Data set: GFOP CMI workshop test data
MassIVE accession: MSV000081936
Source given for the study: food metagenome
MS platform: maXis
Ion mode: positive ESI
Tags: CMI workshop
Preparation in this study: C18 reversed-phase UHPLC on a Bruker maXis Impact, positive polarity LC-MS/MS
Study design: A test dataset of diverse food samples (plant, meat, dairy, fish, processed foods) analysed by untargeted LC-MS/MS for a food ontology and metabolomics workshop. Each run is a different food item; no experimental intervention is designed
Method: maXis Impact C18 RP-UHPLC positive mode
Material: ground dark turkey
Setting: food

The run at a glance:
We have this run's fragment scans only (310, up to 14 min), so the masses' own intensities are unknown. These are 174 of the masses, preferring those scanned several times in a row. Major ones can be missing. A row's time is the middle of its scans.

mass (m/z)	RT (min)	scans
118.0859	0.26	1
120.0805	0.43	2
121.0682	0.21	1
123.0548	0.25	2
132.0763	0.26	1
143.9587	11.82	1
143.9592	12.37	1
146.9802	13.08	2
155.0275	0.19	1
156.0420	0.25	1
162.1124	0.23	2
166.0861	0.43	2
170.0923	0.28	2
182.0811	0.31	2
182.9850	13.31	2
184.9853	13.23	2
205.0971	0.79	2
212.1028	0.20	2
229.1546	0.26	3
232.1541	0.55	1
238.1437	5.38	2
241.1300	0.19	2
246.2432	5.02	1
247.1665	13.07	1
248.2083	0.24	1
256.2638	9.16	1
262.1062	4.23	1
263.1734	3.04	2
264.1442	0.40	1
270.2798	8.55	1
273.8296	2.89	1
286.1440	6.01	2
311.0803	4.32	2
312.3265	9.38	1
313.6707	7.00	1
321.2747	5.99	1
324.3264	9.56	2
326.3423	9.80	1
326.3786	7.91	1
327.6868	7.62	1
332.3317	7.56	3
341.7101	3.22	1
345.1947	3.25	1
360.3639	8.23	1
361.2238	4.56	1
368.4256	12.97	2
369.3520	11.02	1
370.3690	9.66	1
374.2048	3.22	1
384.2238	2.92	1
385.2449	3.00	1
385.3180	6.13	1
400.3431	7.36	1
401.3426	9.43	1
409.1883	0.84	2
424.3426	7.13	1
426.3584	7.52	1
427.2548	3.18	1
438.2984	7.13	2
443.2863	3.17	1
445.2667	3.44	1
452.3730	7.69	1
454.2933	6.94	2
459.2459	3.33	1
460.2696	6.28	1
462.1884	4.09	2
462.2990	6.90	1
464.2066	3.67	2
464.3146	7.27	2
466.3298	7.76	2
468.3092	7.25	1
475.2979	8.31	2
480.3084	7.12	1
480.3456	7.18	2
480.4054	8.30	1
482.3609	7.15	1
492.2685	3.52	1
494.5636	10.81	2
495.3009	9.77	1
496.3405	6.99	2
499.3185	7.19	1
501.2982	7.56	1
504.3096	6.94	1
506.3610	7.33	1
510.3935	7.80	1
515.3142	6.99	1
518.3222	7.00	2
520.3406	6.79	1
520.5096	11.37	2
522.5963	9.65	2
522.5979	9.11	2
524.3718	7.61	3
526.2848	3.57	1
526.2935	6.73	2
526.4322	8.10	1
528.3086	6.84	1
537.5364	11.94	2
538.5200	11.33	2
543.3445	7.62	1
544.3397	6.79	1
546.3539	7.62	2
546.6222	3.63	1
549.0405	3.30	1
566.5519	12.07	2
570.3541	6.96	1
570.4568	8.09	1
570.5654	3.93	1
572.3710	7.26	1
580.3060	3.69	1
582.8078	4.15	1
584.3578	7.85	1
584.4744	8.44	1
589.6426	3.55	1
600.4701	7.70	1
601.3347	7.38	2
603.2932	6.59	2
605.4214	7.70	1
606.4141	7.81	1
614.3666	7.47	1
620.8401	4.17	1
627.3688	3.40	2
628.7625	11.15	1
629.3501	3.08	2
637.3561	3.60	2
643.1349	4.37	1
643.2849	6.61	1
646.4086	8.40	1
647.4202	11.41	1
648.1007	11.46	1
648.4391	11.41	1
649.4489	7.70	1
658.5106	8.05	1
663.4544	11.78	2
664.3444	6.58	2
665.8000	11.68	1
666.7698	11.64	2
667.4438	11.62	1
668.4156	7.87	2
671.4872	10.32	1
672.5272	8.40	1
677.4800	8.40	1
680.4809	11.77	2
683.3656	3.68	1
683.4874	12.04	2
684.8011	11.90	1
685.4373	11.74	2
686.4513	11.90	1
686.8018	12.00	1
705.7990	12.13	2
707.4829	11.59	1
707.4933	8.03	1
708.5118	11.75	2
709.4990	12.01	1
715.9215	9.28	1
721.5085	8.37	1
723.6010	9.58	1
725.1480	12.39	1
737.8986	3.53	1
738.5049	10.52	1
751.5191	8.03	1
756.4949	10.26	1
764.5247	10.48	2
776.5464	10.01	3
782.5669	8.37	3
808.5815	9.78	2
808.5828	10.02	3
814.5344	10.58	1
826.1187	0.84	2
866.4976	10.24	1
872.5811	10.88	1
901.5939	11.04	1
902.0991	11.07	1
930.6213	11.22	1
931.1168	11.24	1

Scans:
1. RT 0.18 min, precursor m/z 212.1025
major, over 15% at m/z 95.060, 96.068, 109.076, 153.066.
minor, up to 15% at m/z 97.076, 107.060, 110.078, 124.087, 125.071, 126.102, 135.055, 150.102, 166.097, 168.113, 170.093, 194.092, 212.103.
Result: Likely N-Acetyl-3-methylhistidine, CC(=O)NC(Cc1cncn1C)C(=O)O (C9H13N3O3, [M+H]+). Confidence 0.78. Class: Carboxylic acids and derivatives.
Possible structures for C9H13N3O3 [M+H]+ (probability): N-Acetyl-3-methylhistidine, CC(=O)NC(Cc1cncn1C)C(=O)O, p=78%; N-Acetyl-1-methyl-histidine, CC(=O)NC(Cc1cn(C)cn1)C(=O)O, p=3%; something else, p=19%
Fragment ions: m/z 212.103 precursor; m/z 170.093 C7H12N3O2+ (C2H2O lost); m/z 168.113 C8H14N3O+ (CO2 lost); m/z 166.097 C8H12N3O+ (CH2O2 lost); m/z 153.066 C7H9N2O2+ from *C(Cc1cncn1C)C(=O)O; m/z 135.055 C7H7N2O+ (C2H7NO2 lost); m/z 126.102 C6H12N3+ (C3H2O3 lost); m/z 125.071 C6H9N2O+ (C3H5NO2 lost); m/z 124.087 C6H10N3+ (C3H4O3 lost); m/z 109.076 C6H9N2+; m/z 107.060 C6H7N2+; m/z 97.076 C5H9N2+ from *Cc1cncn1C; m/z 95.060 C5H7N2+ from *Cc1cncn1C

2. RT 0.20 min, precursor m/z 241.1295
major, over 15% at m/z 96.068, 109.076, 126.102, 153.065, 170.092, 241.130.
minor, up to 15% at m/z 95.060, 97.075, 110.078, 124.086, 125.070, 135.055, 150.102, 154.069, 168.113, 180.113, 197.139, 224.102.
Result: C10H16N4O3, seen as [M+H]+. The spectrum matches Anserine, Cn1cncc1CC(N=C(O)CCN)C(=O)O (MSI level 2).
Fragment ions: m/z 241.130 precursor; m/z 224.102 C10H14N3O3+ (NH3 lost); m/z 197.139 C9H17N4O+ (CO2 lost); m/z 180.113 C9H14N3O+ (CH3NO2 lost); m/z 170.092 C7H12N3O2+ (C3H5NO lost); m/z 168.113 C8H14N3O+ (C2H3NO2 lost); m/z 153.065 C7H9N2O2+ from *C(Cc1cncn1C)C(=O)O; m/z 150.102 C8H12N3+ (C2H5NO3 lost); m/z 135.055 C7H7N2O+; m/z 126.102 C6H12N3+; m/z 125.070 C6H9N2O+; m/z 124.086 C6H10N3+; m/z 109.076 C6H9N2+; m/z 97.075 C5H9N2+ from *Cc1cncn1C; m/z 95.060 C5H7N2+ from *Cc1cncn1C

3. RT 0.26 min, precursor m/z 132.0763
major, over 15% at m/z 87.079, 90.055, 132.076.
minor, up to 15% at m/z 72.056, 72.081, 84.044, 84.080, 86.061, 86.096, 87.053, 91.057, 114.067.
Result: C4H9N3O2, [M+H]+: Creatine or an isomer (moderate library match). CN(CC(=O)O)C(=N)N.
Fragment ions: m/z 132.076 precursor; m/z 114.067 C4H8N3O+ (H2O lost); m/z 90.055 C3H8NO2+ (CH2N2 lost)

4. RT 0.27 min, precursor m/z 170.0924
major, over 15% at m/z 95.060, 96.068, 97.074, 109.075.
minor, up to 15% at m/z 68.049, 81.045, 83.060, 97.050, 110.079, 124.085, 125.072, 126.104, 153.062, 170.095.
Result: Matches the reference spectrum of 3-methylhistidine. Formula C7H11N3O2, ion [M+H]+, structure Cn1cncc1CC(N)C(=O)O. The spectrum does not separate it from 1-Methyl-L-histidine (Cn1cnc(CC(N)C(=O)O)c1).
Fragment ions: m/z 109.075 C6H9N2+ (CH3NO2 lost); m/z 95.060 C5H7N2+ (C2H5NO2 lost); m/z 83.060 C4H7N2+ (C3H5NO2 lost); m/z 81.045 C4H5N2+ (C3H7NO2 lost); m/z 68.049 C4H6N+

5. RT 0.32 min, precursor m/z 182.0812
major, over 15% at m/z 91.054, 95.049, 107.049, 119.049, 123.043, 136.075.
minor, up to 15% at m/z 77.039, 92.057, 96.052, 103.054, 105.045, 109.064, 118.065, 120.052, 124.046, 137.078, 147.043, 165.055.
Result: Neutral formula C9H11NO3 ([M+H]+); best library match Tyrosine, SMILES NC(Cc1ccc(O)cc1)C(=O)O.
Fragment ions: m/z 165.055 C9H9O3+ (NH3 lost); m/z 147.043 C9H7O2+ (H2O + NH3 lost); m/z 136.075 C8H10NO+ tyrosine immonium; m/z 123.043 C7H7O2+ (C2H5NO lost); m/z 119.049 C8H7O+ (CH5NO2 lost); m/z 118.065 C8H8N+ (CH2O2 + H2O lost); m/z 109.064 C7H9O+ from *Cc1ccc(O)cc1; m/z 107.049 C7H7O+ hydroxybenzyl; m/z 103.054 C8H7+ (CH5NO3 lost); m/z 95.049 C6H7O+ from *c1ccc(O)cc1; m/z 91.054 C7H7+ benzyl/tropylium; m/z 77.039 C6H5+ phenyl

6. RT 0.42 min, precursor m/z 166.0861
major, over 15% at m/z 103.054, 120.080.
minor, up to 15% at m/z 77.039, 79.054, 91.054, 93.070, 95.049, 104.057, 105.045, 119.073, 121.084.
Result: Phenylalanine, C9H11NO2, [M+H]+, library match (level 2). SMILES NC(Cc1ccccc1)C(=O)O.
Fragment ions: m/z 120.080 C8H10N+ phenylalanine immonium; m/z 103.054 C8H7+ (CH5NO2 lost); m/z 95.049 C6H7O+ (C3H5NO lost); m/z 93.070 C7H9+ from *Cc1ccccc1; m/z 91.054 C7H7+ benzyl/tropylium; m/z 79.054 C6H7+ from *c1ccccc1

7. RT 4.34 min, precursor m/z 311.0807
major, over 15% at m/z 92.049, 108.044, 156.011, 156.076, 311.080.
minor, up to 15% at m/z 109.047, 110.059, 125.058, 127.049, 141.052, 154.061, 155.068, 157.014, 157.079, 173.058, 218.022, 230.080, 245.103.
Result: Likely Sulfadimethoxine, COc1cc(NS(=O)(=O)c2ccc(N)cc2)nc(OC)n1 (C12H14N4O4S, [M+H]+). Confidence 0.79. Class: Benzene and substituted derivatives.
Possible structures for C12H14N4O4S [M+H]+ (probability): Sulfadimethoxine, COc1cc(NS(=O)(=O)c2ccc(N)cc2)nc(OC)n1, p=79%; sulphamoprine, COc1cc(OC)nc(NS(=O)(=O)c2ccc(N)cc2)n1, p=9%; Sulfadoxine, COc1ncnc(NS(=O)(=O)c2ccc(N)cc2)c1OC, p=5%; something else, p=7%
Fragment ions: m/z 311.080 precursor; m/z 245.103 C12H13N4O2+ (H2O2S lost); m/z 218.022 C6H8N3O4S+ from *S(=O)(=O)Nc1cc(OC)nc(OC)n1; m/z 156.076 C6H10N3O2+ from *Nc1cc(OC)nc(OC)n1; m/z 156.011 C6H6NO2S+ from *S(=O)(=O)c1ccc(N)cc1; m/z 154.061 C6H8N3O2+ from *Nc1cc(OC)nc(OC)n1; m/z 127.049 C5H7N2O2+; m/z 108.044 C6H6NO+; m/z 92.049 C6H6N+ from *c1ccc(N)cc1

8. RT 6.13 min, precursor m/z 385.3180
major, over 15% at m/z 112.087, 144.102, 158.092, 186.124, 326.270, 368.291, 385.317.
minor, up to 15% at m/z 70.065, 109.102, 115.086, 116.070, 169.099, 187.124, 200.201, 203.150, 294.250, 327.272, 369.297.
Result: Likely Ethyl lauroyl arginate, CCCCCCCCCCCC(=O)NC(CCCN=C(N)N)C(=O)OCC or a close isomer (C20H40N4O3, [M+H]+). Confidence 0.79.
Fragment ions: m/z 385.317 precursor; m/z 368.291 C20H38N3O3+ (NH3 lost); m/z 326.270 C19H36NO3+ (CH5N3 lost); m/z 203.150 C8H19N4O2+; m/z 200.201 C12H26NO+; m/z 186.124 C8H16N3O2+; m/z 158.092 C6H12N3O2+; m/z 144.102 C7H14NO2+; m/z 116.070 C5H10NO2+; m/z 115.086 C5H11N2O+; m/z 112.087 C5H10N3+; m/z 109.102 C8H13+; m/z 70.065 C4H8N+

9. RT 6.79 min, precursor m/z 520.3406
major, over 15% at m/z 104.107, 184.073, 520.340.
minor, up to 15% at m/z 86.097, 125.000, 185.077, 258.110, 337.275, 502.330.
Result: Lipid: LPC 18:2 (C26H50NO7P, [M+H]+).
Fragment ions: m/z 520.340 precursor; m/z 184.073 C5H15NO4P+; m/z 125.000 C2H6O4P+; m/z 104.107 C5H14NO+

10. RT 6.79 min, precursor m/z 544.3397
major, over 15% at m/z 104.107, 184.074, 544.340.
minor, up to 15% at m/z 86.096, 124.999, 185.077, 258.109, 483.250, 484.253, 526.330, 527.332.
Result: LPC 20:4, C28H50NO7P, [M+H]+; lysophosphatidylcholine by its class-specific fragments.
Fragment ions: m/z 544.340 precursor; m/z 526.330 C28H49NO6P+ (H2O lost); m/z 184.074 C5H15NO4P+; m/z 124.999 C2H6O4P+; m/z 104.107 C5H14NO+

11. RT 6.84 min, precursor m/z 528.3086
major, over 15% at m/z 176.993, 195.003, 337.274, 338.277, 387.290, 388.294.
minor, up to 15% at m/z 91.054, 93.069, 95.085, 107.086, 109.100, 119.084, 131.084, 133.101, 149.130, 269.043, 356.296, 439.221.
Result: Lipid: LPE 22:5 (C27H46NO7P, [M+H]+).
Fragment ions: m/z 387.290 C25H39O3+; m/z 356.296 C24H38NO+; m/z 337.274 C21H37O3+; m/z 133.101 C10H13+; m/z 109.100 C8H13+; m/z 107.086 C8H11+; m/z 95.085 C7H11+; m/z 93.069 C7H9+; m/z 91.054 C7H7+

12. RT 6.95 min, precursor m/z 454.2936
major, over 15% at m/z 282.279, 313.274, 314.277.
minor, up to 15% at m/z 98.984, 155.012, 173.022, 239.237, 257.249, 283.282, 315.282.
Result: LPE 16:0, C21H44NO7P, [M+H]+; lysophosphatidylethanolamine by its class-specific fragments.
Fragment ions: m/z 313.274 C19H37O3+; m/z 282.279 C18H36NO+

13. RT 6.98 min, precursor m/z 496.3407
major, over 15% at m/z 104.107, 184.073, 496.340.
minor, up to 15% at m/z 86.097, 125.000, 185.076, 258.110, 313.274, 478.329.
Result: Lipid: LPC 16:0 (C24H50NO7P, [M+H]+).
Fragment ions: m/z 496.340 precursor; m/z 478.329 C24H49NO6P+ (H2O lost); m/z 313.274 C19H37O3+; m/z 184.073 C5H15NO4P+; m/z 125.000 C2H6O4P+; m/z 104.107 C5H14NO+

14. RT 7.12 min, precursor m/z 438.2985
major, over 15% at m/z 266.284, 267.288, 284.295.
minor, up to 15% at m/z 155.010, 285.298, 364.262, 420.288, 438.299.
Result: [M+H]+ of LPE O-16:1, C21H44NO6P; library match, given at the level the spectrum supports. Double-bond position and branching are not determined.
Fragment ions: m/z 438.299 precursor; m/z 420.288 C21H43NO5P+ (H2O lost); m/z 364.262 C18H39NO4P+ (C3H6O2 lost); m/z 284.295 C18H38NO+; m/z 266.284 C18H36N+; m/z 155.010 C3H8O5P+

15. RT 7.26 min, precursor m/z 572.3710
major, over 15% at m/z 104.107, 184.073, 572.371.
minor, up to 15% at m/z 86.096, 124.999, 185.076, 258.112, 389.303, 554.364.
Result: LPC 22:4, C30H54NO7P, [M+H]+; lysophosphatidylcholine by its class-specific fragments.
Fragment ions: m/z 572.371 precursor; m/z 184.073 C5H15NO4P+; m/z 124.999 C2H6O4P+; m/z 104.107 C5H14NO+

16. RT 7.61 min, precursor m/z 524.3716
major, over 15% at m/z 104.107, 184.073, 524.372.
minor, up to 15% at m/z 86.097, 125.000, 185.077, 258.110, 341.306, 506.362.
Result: Level 3: LPC 18:0 | C26H54NO7P | [M+H]+.
Fragment ions: m/z 524.372 precursor; m/z 506.362 C26H53NO6P+ (H2O lost); m/z 341.306 C21H41O3+; m/z 184.073 C5H15NO4P+; m/z 125.000 C2H6O4P+; m/z 104.107 C5H14NO+

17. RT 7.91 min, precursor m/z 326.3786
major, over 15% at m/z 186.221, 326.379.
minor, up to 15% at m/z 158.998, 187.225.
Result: [M]+ of C22H48N; a weak lead is Didecyl-dimethylammonium, CCCCCCCCCC[N+](C)(C)CCCCCCCCCC or something close to it. Confidence 0.68.
Fragment ions: m/z 326.379 precursor; m/z 186.221 C12H28N+

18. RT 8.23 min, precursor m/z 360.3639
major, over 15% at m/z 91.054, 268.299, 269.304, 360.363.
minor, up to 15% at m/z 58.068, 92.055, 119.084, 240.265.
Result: Cetalkonium, CCCCCCCCCCCCCCCC[N+](C)(C)Cc1ccccc1 or a close isomer (C25H46N, [M]+). Confidence 0.97.
Fragment ions: m/z 360.363 precursor; m/z 268.299 C18H38N+ (C7H8 lost); m/z 91.054 C7H7+

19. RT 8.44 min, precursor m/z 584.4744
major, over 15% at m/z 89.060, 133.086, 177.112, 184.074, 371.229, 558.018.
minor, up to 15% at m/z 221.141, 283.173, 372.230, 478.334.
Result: [M+NH4]+ of C30H62O9; a weak lead is CCCCCCCCCCCCCCOCCOCCOCCOCCOCCOCCOCCOCCO or something close to it. Confidence 0.57.
Fragment ions: m/z 371.229 C16H35O9+; m/z 221.141 C13H19NO2+•; m/z 177.112 C8H17O4+; m/z 133.086 C6H13O3+; m/z 89.060 C4H9O2+

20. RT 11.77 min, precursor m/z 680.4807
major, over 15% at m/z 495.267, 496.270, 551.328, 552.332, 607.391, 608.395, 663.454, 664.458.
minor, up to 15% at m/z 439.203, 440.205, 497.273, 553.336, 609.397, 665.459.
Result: Likely Tris(2,4-di-tert-butylphenyl)phosphate, CC(C)(C)c1ccc(OP(=O)(Oc2ccc(C(C)(C)C)cc2C(C)(C)C)Oc2ccc(C(C)(C)C)cc2C(C)(C)C)c(C(C)(C)C)c1 (C42H63O4P, [M+NH4]+). Confidence 0.80.
Possible structures for C42H63O4P [M+NH4]+ (probability): Tris(2,4-di-tert-butylphenyl)phosphate, CC(C)(C)c1ccc(OP(=O)(Oc2ccc(C(C)(C)C)cc2C(C)(C)C)Oc2ccc(C(C)(C)C)cc2C(C)(C)C)c(C(C)(C)C)c1, p=80%; something else, p=20%
Fragment ions: m/z 664.458 C42H65O4P+•; m/z 663.454 C42H64O4P+ (NH3 lost); m/z 607.391 C38H56O4P+ (C4H11N lost); m/z 551.328 C34H48O4P+; m/z 495.267 C30H40O4P+; m/z 439.203 C26H32O4P+

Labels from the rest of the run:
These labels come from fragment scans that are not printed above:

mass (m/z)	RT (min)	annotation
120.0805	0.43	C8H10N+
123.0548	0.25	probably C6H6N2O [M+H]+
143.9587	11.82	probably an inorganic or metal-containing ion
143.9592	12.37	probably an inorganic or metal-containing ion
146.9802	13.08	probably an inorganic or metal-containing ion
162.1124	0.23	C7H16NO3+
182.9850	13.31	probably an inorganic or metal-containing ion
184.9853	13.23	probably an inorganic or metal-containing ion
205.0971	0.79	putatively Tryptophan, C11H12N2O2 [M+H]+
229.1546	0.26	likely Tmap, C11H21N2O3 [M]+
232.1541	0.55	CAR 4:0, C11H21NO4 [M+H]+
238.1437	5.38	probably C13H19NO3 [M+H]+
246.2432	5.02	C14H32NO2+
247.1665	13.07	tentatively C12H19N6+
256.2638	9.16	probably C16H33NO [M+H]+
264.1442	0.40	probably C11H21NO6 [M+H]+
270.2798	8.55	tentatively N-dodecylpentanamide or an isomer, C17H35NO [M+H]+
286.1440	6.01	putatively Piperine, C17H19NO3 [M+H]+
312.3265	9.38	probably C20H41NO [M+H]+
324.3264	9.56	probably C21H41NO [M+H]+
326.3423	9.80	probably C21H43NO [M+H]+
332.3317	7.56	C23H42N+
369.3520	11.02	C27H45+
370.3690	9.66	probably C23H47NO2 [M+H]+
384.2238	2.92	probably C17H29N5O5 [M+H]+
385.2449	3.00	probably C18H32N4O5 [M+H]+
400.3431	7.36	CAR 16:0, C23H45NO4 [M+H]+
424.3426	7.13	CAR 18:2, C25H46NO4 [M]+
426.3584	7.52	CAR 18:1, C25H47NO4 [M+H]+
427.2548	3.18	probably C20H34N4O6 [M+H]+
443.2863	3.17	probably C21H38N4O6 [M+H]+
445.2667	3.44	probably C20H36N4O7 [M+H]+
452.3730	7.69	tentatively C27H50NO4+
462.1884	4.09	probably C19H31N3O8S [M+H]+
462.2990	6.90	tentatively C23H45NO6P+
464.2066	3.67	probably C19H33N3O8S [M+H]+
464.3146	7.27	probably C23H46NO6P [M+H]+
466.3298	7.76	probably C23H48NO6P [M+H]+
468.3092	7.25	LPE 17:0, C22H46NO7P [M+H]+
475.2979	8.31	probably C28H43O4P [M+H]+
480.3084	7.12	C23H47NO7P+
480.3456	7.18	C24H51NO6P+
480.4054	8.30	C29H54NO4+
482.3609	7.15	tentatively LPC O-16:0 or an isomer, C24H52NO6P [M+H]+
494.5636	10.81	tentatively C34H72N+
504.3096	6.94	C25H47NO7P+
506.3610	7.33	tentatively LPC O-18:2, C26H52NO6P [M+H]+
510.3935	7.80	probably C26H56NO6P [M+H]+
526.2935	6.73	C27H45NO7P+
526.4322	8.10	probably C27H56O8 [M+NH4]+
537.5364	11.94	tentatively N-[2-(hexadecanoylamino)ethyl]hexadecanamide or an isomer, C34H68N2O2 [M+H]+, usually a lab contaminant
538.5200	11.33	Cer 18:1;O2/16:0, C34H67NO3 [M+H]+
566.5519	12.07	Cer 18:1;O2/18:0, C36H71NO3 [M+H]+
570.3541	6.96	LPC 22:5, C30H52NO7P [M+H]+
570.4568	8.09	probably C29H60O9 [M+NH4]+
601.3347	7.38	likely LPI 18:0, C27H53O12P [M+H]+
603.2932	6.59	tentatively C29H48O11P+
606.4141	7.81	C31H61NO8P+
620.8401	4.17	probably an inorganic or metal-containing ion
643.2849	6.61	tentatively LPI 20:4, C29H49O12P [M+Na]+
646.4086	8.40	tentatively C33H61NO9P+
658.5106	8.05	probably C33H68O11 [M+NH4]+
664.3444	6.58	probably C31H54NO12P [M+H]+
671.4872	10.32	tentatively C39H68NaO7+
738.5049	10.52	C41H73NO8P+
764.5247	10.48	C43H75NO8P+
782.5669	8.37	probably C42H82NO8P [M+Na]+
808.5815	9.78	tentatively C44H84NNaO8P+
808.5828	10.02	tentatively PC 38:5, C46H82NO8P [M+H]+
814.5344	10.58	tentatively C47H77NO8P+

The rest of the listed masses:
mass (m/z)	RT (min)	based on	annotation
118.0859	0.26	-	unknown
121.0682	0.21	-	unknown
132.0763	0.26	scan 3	tentatively Creatine or an isomer, C4H9N3O2 [M+H]+
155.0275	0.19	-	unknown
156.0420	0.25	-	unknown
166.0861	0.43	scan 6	putatively Phenylalanine, C9H11NO2 [M+H]+
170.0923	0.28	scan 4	putatively 3-methylhistidine or an isomer, C7H11N3O2 [M+H]+
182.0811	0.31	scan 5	putatively Tyrosine, C9H11NO3 [M+H]+
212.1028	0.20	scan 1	likely N-Acetyl-3-methylhistidine, C9H13N3O3 [M+H]+
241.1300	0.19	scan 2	putatively Anserine, C10H16N4O3 [M+H]+
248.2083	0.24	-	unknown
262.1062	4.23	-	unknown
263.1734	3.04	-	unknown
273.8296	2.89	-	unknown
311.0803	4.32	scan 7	likely Sulfadimethoxine, C12H14N4O4S [M+H]+, often an added standard
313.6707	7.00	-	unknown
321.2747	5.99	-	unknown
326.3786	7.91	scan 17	tentatively Didecyl-dimethylammonium or an isomer, C22H48N [M]+, usually a lab contaminant
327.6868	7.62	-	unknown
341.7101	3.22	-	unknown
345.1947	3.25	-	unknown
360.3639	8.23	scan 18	Cetalkonium or an isomer, C25H46N [M]+, usually a lab contaminant
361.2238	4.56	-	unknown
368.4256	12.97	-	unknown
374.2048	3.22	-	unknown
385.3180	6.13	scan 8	likely Ethyl lauroyl arginate or an isomer, C20H40N4O3 [M+H]+
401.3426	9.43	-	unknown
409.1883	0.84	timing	probably [2M+H]+ of the molecule that gives 205.0971 (putatively Tryptophan)
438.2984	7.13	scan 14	putatively LPE O-16:1, C21H44NO6P [M+H]+
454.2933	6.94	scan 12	LPE 16:0, C21H44NO7P [M+H]+
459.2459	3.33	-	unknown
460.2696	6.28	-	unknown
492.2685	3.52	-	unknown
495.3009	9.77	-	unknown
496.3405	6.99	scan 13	LPC 16:0, C24H50NO7P [M+H]+
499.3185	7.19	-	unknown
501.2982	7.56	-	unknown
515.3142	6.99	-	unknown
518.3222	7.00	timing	probably [M+Na]+ of the molecule that gives 496.3405 (LPC 16:0)
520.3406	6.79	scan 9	LPC 18:2, C26H50NO7P [M+H]+
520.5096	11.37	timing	probably [M+H-H2O]+ of the molecule that gives 538.5200 (Cer 18:1;O2/16:0)
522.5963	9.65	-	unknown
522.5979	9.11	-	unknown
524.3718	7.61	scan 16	LPC 18:0, C26H54NO7P [M+H]+
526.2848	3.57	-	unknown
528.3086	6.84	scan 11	LPE 22:5, C27H46NO7P [M+H]+
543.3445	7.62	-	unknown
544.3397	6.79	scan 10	LPC 20:4, C28H50NO7P [M+H]+
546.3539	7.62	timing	probably [M+Na]+ of the molecule that gives 524.3718 (LPC 18:0)
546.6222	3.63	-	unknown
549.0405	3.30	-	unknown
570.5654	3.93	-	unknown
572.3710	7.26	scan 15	LPC 22:4, C30H54NO7P [M+H]+
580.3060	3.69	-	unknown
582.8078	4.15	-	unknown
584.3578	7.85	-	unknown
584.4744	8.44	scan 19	tentatively CCCCCCCCCCCCCCOCCOCCOCCOCCOCCOCCOCCOCCO or an isomer, C30H62O9 [M+NH4]+, usually a lab contaminant
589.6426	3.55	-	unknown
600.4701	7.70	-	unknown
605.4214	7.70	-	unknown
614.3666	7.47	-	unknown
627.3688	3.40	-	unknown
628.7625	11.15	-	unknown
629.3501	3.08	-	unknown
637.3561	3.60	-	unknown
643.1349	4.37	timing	probably [2M+Na]+ of the molecule that gives 311.0803 (likely Sulfadimethoxine), often an added standard
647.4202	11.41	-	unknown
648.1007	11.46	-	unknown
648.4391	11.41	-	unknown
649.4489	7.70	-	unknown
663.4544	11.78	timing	probably [M+H]+ of the molecule that gives 680.4809 (likely Tris(2,4-di-tert-butylphenyl)phosphate), usually a lab contaminant
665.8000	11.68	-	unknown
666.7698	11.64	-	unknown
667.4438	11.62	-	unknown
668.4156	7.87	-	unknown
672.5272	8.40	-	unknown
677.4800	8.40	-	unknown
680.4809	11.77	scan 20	likely Tris(2,4-di-tert-butylphenyl)phosphate, C42H63O4P [M+NH4]+, usually a lab contaminant
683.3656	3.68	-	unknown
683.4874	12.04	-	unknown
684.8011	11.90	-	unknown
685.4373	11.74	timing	probably [M+Na]+ of the molecule that gives 680.4809 (likely Tris(2,4-di-tert-butylphenyl)phosphate), usually a lab contaminant
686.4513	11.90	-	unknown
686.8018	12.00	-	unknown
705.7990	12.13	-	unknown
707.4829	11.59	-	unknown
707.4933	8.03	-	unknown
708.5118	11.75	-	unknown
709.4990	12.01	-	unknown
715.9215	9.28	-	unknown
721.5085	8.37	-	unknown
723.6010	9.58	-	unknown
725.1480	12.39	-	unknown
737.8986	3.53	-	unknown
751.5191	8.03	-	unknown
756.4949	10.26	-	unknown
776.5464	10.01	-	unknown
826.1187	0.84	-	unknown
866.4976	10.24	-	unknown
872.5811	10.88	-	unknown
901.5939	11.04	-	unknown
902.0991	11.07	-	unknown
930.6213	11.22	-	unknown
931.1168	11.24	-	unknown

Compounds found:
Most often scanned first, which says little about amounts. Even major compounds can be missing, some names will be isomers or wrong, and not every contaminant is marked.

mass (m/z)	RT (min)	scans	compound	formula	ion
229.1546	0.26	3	likely Tmap	C11H21N2O3	[M]+
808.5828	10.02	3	tentatively PC 38:5	C46H82NO8P	[M+H]+
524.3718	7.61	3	LPC 18:0	C26H54NO7P	[M+H]+
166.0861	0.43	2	putatively Phenylalanine	C9H11NO2	[M+H]+
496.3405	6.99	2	LPC 16:0	C24H50NO7P	[M+H]+
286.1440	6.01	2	putatively Piperine	C17H19NO3	[M+H]+
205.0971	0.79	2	putatively Tryptophan	C11H12N2O2	[M+H]+
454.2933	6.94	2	LPE 16:0	C21H44NO7P	[M+H]+
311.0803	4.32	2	likely Sulfadimethoxine, often an added standard	C12H14N4O4S	[M+H]+
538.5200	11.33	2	Cer 18:1;O2/16:0	C34H67NO3	[M+H]+
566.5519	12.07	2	Cer 18:1;O2/18:0	C36H71NO3	[M+H]+
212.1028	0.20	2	likely N-Acetyl-3-methylhistidine	C9H13N3O3	[M+H]+
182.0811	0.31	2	putatively Tyrosine	C9H11NO3	[M+H]+
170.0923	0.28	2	putatively 3-methylhistidine or an isomer	C7H11N3O2	[M+H]+
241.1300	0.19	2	putatively Anserine	C10H16N4O3	[M+H]+
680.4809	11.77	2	likely Tris(2,4-di-tert-butylphenyl)phosphate, usually a lab contaminant	C42H63O4P	[M+NH4]+
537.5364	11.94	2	tentatively N-[2-(hexadecanoylamino)ethyl]hexadecanamide or an isomer, usually a lab contaminant	C34H68N2O2	[M+H]+
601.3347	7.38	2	likely LPI 18:0	C27H53O12P	[M+H]+
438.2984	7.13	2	putatively LPE O-16:1	C21H44NO6P	[M+H]+
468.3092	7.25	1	LPE 17:0	C22H46NO7P	[M+H]+
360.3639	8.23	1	Cetalkonium or an isomer, usually a lab contaminant	C25H46N	[M]+
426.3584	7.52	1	CAR 18:1	C25H47NO4	[M+H]+
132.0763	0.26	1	tentatively Creatine or an isomer	C4H9N3O2	[M+H]+
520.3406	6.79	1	LPC 18:2	C26H50NO7P	[M+H]+
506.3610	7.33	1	tentatively LPC O-18:2	C26H52NO6P	[M+H]+
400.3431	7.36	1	CAR 16:0	C23H45NO4	[M+H]+
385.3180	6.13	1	likely Ethyl lauroyl arginate or an isomer	C20H40N4O3	[M+H]+
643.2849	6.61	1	tentatively LPI 20:4	C29H49O12P	[M+Na]+
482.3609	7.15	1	tentatively LPC O-16:0 or an isomer	C24H52NO6P	[M+H]+
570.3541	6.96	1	LPC 22:5	C30H52NO7P	[M+H]+
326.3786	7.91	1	tentatively Didecyl-dimethylammonium or an isomer, usually a lab contaminant	C22H48N	[M]+
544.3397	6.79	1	LPC 20:4	C28H50NO7P	[M+H]+
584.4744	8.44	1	tentatively CCCCCCCCCCCCCCOCCOCCOCCOCCOCCOCCOCCOCCO or an isomer, usually a lab contaminant	C30H62O9	[M+NH4]+
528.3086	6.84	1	LPE 22:5	C27H46NO7P	[M+H]+
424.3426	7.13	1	CAR 18:2	C25H46NO4	[M]+
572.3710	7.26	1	LPC 22:4	C30H54NO7P	[M+H]+
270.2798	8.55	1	tentatively N-dodecylpentanamide or an isomer	C17H35NO	[M+H]+
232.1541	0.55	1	CAR 4:0	C11H21NO4	[M+H]+